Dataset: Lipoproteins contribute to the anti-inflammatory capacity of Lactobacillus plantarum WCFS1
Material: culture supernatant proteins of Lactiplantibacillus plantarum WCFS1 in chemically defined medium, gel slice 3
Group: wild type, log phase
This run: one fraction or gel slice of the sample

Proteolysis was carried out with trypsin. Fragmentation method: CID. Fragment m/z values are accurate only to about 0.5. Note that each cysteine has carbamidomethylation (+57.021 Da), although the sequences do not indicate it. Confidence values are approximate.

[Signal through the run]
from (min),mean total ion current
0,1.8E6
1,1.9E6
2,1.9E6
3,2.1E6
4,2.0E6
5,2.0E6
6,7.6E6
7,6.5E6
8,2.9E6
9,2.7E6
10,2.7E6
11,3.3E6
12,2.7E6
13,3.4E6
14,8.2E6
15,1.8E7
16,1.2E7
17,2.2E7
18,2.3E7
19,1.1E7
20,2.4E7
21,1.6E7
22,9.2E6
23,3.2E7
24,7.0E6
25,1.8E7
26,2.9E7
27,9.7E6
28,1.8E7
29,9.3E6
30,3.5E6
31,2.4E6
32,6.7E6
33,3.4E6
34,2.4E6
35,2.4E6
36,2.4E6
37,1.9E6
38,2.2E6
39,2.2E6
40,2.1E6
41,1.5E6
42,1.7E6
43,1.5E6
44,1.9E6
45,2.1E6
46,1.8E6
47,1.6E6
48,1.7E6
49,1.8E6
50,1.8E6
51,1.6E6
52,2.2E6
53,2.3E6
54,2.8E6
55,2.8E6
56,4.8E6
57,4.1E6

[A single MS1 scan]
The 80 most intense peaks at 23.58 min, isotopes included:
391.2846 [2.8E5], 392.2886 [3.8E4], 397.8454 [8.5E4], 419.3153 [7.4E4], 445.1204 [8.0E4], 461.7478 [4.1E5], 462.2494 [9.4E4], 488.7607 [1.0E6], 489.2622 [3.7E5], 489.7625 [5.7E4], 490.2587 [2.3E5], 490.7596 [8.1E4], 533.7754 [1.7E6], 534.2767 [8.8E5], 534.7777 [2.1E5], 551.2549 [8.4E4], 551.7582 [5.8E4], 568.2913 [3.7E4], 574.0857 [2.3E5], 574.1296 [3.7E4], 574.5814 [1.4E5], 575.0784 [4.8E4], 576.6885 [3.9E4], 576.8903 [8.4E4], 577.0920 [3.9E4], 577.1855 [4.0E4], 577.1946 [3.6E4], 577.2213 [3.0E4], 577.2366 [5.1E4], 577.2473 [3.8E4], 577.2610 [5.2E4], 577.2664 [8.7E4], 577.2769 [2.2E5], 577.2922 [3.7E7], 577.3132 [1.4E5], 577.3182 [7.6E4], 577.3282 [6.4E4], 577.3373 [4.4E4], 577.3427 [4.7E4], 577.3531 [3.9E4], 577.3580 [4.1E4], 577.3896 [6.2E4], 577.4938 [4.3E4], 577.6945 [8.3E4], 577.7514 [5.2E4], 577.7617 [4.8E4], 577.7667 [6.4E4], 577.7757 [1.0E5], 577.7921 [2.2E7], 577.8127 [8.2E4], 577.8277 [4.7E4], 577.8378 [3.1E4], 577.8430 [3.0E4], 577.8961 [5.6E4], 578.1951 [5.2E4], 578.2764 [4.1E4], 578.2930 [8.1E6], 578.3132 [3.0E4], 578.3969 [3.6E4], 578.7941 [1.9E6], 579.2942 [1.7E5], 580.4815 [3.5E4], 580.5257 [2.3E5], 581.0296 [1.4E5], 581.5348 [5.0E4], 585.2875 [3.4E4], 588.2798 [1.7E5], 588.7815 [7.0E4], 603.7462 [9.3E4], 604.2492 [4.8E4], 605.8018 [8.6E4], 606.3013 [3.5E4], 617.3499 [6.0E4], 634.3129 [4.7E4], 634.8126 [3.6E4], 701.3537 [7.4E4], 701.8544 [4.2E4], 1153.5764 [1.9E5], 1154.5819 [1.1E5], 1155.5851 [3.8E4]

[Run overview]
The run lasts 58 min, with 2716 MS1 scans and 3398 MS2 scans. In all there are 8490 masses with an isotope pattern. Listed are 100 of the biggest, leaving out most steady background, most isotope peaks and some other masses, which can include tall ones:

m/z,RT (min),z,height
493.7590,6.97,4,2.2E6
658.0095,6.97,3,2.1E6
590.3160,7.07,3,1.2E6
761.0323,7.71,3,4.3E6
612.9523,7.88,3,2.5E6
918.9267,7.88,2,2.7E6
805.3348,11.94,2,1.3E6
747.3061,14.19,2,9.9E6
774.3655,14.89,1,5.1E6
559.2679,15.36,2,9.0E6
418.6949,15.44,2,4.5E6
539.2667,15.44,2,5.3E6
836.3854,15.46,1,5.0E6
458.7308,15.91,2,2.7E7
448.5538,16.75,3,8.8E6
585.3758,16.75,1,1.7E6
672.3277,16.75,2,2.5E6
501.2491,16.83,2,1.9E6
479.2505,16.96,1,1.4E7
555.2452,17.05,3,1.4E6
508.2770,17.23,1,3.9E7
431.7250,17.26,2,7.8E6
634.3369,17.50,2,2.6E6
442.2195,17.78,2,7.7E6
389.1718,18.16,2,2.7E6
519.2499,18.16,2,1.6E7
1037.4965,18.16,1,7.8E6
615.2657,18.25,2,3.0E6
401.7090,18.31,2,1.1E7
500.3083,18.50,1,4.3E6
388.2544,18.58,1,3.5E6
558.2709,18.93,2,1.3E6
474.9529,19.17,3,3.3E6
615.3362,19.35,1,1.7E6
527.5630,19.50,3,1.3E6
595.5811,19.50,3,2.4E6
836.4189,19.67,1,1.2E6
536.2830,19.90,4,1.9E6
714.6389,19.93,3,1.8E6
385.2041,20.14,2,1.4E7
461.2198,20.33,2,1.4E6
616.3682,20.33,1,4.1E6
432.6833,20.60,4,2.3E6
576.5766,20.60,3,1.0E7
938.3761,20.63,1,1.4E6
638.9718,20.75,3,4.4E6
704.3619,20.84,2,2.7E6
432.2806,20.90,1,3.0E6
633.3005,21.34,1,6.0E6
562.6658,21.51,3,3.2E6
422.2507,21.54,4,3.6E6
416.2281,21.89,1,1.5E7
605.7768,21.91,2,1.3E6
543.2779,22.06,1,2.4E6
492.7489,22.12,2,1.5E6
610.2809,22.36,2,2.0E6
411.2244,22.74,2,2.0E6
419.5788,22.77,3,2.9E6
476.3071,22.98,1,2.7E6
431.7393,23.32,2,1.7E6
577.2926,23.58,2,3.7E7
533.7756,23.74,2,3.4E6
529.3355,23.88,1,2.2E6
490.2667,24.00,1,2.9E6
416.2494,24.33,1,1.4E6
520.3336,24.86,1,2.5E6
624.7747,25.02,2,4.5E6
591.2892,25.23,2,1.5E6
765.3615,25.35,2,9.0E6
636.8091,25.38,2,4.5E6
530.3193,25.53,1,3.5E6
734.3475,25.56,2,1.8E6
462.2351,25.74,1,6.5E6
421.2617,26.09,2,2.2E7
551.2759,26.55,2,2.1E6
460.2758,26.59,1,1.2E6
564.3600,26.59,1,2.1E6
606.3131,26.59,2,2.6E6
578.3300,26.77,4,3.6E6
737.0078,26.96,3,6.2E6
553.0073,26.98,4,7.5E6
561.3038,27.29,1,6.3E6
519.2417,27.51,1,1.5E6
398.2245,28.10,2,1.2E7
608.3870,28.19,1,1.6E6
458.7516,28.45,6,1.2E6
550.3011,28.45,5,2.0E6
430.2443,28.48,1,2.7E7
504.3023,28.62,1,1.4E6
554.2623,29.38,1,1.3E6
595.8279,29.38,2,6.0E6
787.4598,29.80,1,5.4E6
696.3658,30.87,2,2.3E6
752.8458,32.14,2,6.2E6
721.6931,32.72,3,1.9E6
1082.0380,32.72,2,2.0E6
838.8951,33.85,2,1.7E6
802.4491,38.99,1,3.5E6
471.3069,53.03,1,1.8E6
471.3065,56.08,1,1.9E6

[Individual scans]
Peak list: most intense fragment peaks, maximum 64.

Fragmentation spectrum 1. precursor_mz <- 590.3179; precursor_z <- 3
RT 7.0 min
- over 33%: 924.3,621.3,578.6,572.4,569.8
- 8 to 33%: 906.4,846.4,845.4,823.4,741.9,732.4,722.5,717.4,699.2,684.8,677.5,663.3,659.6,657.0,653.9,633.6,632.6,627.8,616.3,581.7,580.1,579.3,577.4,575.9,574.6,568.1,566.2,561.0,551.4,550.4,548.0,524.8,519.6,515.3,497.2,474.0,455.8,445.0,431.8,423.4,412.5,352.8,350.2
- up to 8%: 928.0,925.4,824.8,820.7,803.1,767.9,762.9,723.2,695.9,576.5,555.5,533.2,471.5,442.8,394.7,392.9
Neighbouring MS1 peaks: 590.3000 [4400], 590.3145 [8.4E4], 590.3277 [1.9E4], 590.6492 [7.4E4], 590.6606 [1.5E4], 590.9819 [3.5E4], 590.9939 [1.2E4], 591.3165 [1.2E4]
Annotation:
412.5	y9²⁺
423.4	b8²⁺
474.0	b9²⁺
497.2	b5-H2O
515.3	b5
533.2	y6-NH3
550.4	y6
551.4	y6 isotope
577.4	y12²⁺
616.3	b6
621.3	y7
627.8	y13²⁺
653.9	b13²⁺
677.5	y14²⁺
717.4	b7
722.5	y8
803.1	b17-H2O²⁺
823.4	y9
845.4	b8
846.4	b8 isotope
924.3	y10
925.4	y10 isotope
Ranking:
1. TGEKVTTKTTTASASSAK (0.99)

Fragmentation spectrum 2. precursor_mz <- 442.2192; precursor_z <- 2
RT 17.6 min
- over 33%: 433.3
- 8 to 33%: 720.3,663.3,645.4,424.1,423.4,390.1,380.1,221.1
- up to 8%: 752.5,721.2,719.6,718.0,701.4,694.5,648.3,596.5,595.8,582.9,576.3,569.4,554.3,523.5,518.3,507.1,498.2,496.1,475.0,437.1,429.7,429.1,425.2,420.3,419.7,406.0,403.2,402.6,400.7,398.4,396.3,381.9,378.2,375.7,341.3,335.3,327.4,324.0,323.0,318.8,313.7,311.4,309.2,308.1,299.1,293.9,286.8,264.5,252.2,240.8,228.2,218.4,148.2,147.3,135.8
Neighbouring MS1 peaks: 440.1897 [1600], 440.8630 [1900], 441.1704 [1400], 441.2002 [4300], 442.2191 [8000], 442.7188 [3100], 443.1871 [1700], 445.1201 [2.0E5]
Annotation:
221.1	b2
308.1	b3
390.1	y4
433.3	parent-H2O²⁺
576.3	y5
648.3	b6-H2O
663.3	y6
720.3	y7
721.2	y7 isotope
Ranking:
1. YGSWTAAK (0.99)

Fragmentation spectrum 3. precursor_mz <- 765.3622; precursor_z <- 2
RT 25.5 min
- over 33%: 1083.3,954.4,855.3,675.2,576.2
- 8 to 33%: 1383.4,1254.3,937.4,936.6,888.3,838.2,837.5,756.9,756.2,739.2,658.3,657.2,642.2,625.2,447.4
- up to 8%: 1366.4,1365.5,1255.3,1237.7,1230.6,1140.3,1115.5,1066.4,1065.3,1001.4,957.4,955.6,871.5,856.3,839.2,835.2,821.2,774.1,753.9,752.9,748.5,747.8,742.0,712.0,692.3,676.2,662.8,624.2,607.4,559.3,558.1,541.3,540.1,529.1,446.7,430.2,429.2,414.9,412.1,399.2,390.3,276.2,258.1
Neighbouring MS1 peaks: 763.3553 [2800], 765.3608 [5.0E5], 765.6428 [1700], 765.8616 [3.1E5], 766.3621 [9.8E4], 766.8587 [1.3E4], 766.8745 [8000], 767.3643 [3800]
Annotation:
430.2	y4-NH3
558.1	y5-H2O
576.2	y5
625.2	b6-NH3
642.2	b6
657.2	y6-H2O
675.2	y6
676.2	y6 isotope
739.2	b7-NH3
774.1	y7
838.2	b8-NH3
839.2	b8-NH3 isotope
855.3	b8
856.3	b8 isotope
888.3	y8
937.4	b9-NH3
954.4	b9
1001.4	y9
1065.3	b10-H2O
1083.3	b10
1115.5	y10
1230.6	y11
1254.3	b12
1255.3	b12 isotope
1366.4	b13-NH3
1383.4	b13
Ranking:
1. LGEDNINVVEGNEQ (0.99)

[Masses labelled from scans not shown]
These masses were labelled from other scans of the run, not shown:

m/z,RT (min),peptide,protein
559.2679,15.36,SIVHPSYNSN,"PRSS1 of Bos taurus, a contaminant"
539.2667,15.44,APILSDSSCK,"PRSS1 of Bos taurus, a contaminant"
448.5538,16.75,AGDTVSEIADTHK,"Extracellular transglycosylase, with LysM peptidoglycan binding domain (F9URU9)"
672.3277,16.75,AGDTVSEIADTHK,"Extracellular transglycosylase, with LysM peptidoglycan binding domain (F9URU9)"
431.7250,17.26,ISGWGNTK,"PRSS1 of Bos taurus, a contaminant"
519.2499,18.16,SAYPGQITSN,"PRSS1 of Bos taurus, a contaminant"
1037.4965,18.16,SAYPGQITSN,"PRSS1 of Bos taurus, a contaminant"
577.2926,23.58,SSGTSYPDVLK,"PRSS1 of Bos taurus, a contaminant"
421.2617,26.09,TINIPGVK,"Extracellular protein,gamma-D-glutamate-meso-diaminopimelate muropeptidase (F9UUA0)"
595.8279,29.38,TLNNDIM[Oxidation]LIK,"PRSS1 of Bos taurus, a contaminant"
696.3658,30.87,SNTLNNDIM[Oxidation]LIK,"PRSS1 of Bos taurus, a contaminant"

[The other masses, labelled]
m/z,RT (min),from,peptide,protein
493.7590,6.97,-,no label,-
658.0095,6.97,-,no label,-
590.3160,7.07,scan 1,TGEKVTTKTTTASASSAK,"Extracellular protein,gamma-D-glutamate-meso-diaminopimelate muropeptidase (F9UUA0)"
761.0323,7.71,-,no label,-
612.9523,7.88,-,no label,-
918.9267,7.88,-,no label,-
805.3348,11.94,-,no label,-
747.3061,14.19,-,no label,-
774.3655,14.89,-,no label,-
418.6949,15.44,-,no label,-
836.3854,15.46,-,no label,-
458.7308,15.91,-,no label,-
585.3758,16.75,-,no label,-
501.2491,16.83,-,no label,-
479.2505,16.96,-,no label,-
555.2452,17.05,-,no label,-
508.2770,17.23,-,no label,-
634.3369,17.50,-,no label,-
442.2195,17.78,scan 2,YGSWTAAK,"Extracellular transglycosylase, with LysM peptidoglycan binding domain (F9URU9)"
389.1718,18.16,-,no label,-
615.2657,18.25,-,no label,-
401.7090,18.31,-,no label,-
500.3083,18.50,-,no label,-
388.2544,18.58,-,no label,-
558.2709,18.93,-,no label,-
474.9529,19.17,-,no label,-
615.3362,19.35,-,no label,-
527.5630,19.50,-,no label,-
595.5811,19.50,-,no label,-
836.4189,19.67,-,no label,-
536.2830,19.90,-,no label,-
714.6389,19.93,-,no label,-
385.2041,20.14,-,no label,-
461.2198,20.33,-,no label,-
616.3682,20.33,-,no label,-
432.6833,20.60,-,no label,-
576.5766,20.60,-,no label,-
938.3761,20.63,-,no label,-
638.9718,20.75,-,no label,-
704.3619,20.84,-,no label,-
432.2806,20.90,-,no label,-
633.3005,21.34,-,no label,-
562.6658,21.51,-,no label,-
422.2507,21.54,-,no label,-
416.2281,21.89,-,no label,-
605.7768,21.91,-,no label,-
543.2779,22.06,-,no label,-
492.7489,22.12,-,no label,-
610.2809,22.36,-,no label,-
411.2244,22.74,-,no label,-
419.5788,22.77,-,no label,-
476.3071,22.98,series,"probably a PEG-type polymer or detergent, one of a series with steps of C2H4O",-
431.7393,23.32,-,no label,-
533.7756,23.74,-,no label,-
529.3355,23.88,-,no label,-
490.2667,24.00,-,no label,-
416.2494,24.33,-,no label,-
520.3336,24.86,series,"probably a PEG-type polymer or detergent, one of a series with steps of C2H4O",-
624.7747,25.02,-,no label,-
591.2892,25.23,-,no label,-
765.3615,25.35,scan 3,LGEDNINVVEGNEQ,"PRSS1 of Bos taurus, a contaminant"
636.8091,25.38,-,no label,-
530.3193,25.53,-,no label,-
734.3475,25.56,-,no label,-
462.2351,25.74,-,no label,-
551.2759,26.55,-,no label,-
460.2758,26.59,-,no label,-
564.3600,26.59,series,"probably a PEG-type polymer or detergent, one of a series with steps of C2H4O",-
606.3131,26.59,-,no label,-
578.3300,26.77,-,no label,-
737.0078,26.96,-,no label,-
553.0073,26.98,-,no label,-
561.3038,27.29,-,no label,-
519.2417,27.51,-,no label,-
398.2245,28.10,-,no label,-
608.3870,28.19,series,"probably a PEG-type polymer or detergent, one of a series with steps of C2H4O",-
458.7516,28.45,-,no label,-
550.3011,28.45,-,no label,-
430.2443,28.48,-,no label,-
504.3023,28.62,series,"probably a PEG-type polymer or detergent, one of a series with steps of C2H4O",-
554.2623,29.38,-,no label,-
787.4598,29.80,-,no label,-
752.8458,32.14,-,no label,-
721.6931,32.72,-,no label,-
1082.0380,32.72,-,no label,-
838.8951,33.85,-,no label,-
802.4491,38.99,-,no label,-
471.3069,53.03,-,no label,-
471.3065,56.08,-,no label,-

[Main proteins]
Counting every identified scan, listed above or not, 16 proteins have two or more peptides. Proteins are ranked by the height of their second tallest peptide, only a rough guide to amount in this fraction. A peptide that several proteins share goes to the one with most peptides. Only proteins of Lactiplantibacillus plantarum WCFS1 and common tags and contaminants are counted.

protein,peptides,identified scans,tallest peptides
"Serine protease 1 (PRSS1, P00760, Bos taurus), a common contaminant",48,62,3.7E7 1.6E7 9.0E6
"Extracellular transglycosylase, with LysM peptidoglycan binding domain (lp_2847, F9URU9)",11,15,8.8E6 7.7E6 2.1E5
"Extracellular protein,gamma-D-glutamate-meso-diaminopimelate muropeptidase (lp_3421, F9UUA0)",15,24,2.2E7 1.2E6 1.0E6
"Cell wall hydrolase/muramidase (acm2, F9URD9)",15,17,3.5E5 3.2E5 1.4E5
"Extracellular transglycosylase, with LysM peptidoglycan binding domain (lp_3014, F9USE1)",4,4,9.8E5 3.2E5 1.3E4
"Keratin, type II cytoskeletal 1 (KRT1, P04264, Homo sapiens), a common contaminant",16,16,3.7E5 1.9E5 1.6E5
"Chaperonin GroEL (groEL, Q88YM5)",9,9,1.9E5 1.9E5 6.8E4
"Extracellular protein, NlpC/P60 family,gamma-D-glutamate-meso-diaminopimelate muropeptidase (lp_2162, F9UQA0)",7,9,9.6E4 8.1E4 7.5E4
"Keratin, type I cytoskeletal 10 (KRT10, P13645, Homo sapiens), a common contaminant",9,9,3.6E5 4.4E4 3.2E4
"Oligopeptide ABC transporter, substrate binding protein (oppA, F9UN51)",11,13,4.6E4 3.9E4 2.5E4
"Keratin, type I cytoskeletal 9 (KRT9, P35527, Homo sapiens), a common contaminant",7,7,7.3E4 3.9E4 1.3E4
"Keratin, type II cytoskeletal 2 epidermal (KRT2, P35908, Homo sapiens), a common contaminant",8,8,2.8E4 1.6E4 1.1E4
"Lipoprotein (lp_1812, F9UPF5)",2,2,1.9E4 1.5E4
"Adherence protein, chitin-binding domain (lp_1697, F9UP60)",3,3,1.2E5 1.3E4 7000
"Putative cell wall hydrolase LytN (LPJSA22_03333, A0A1E3KPR1)",8,11,1.2E6 1.1E4 1.1E4
"Pyruvate kinase (pyk, F9UPM3)",3,3,1.1E4 0 0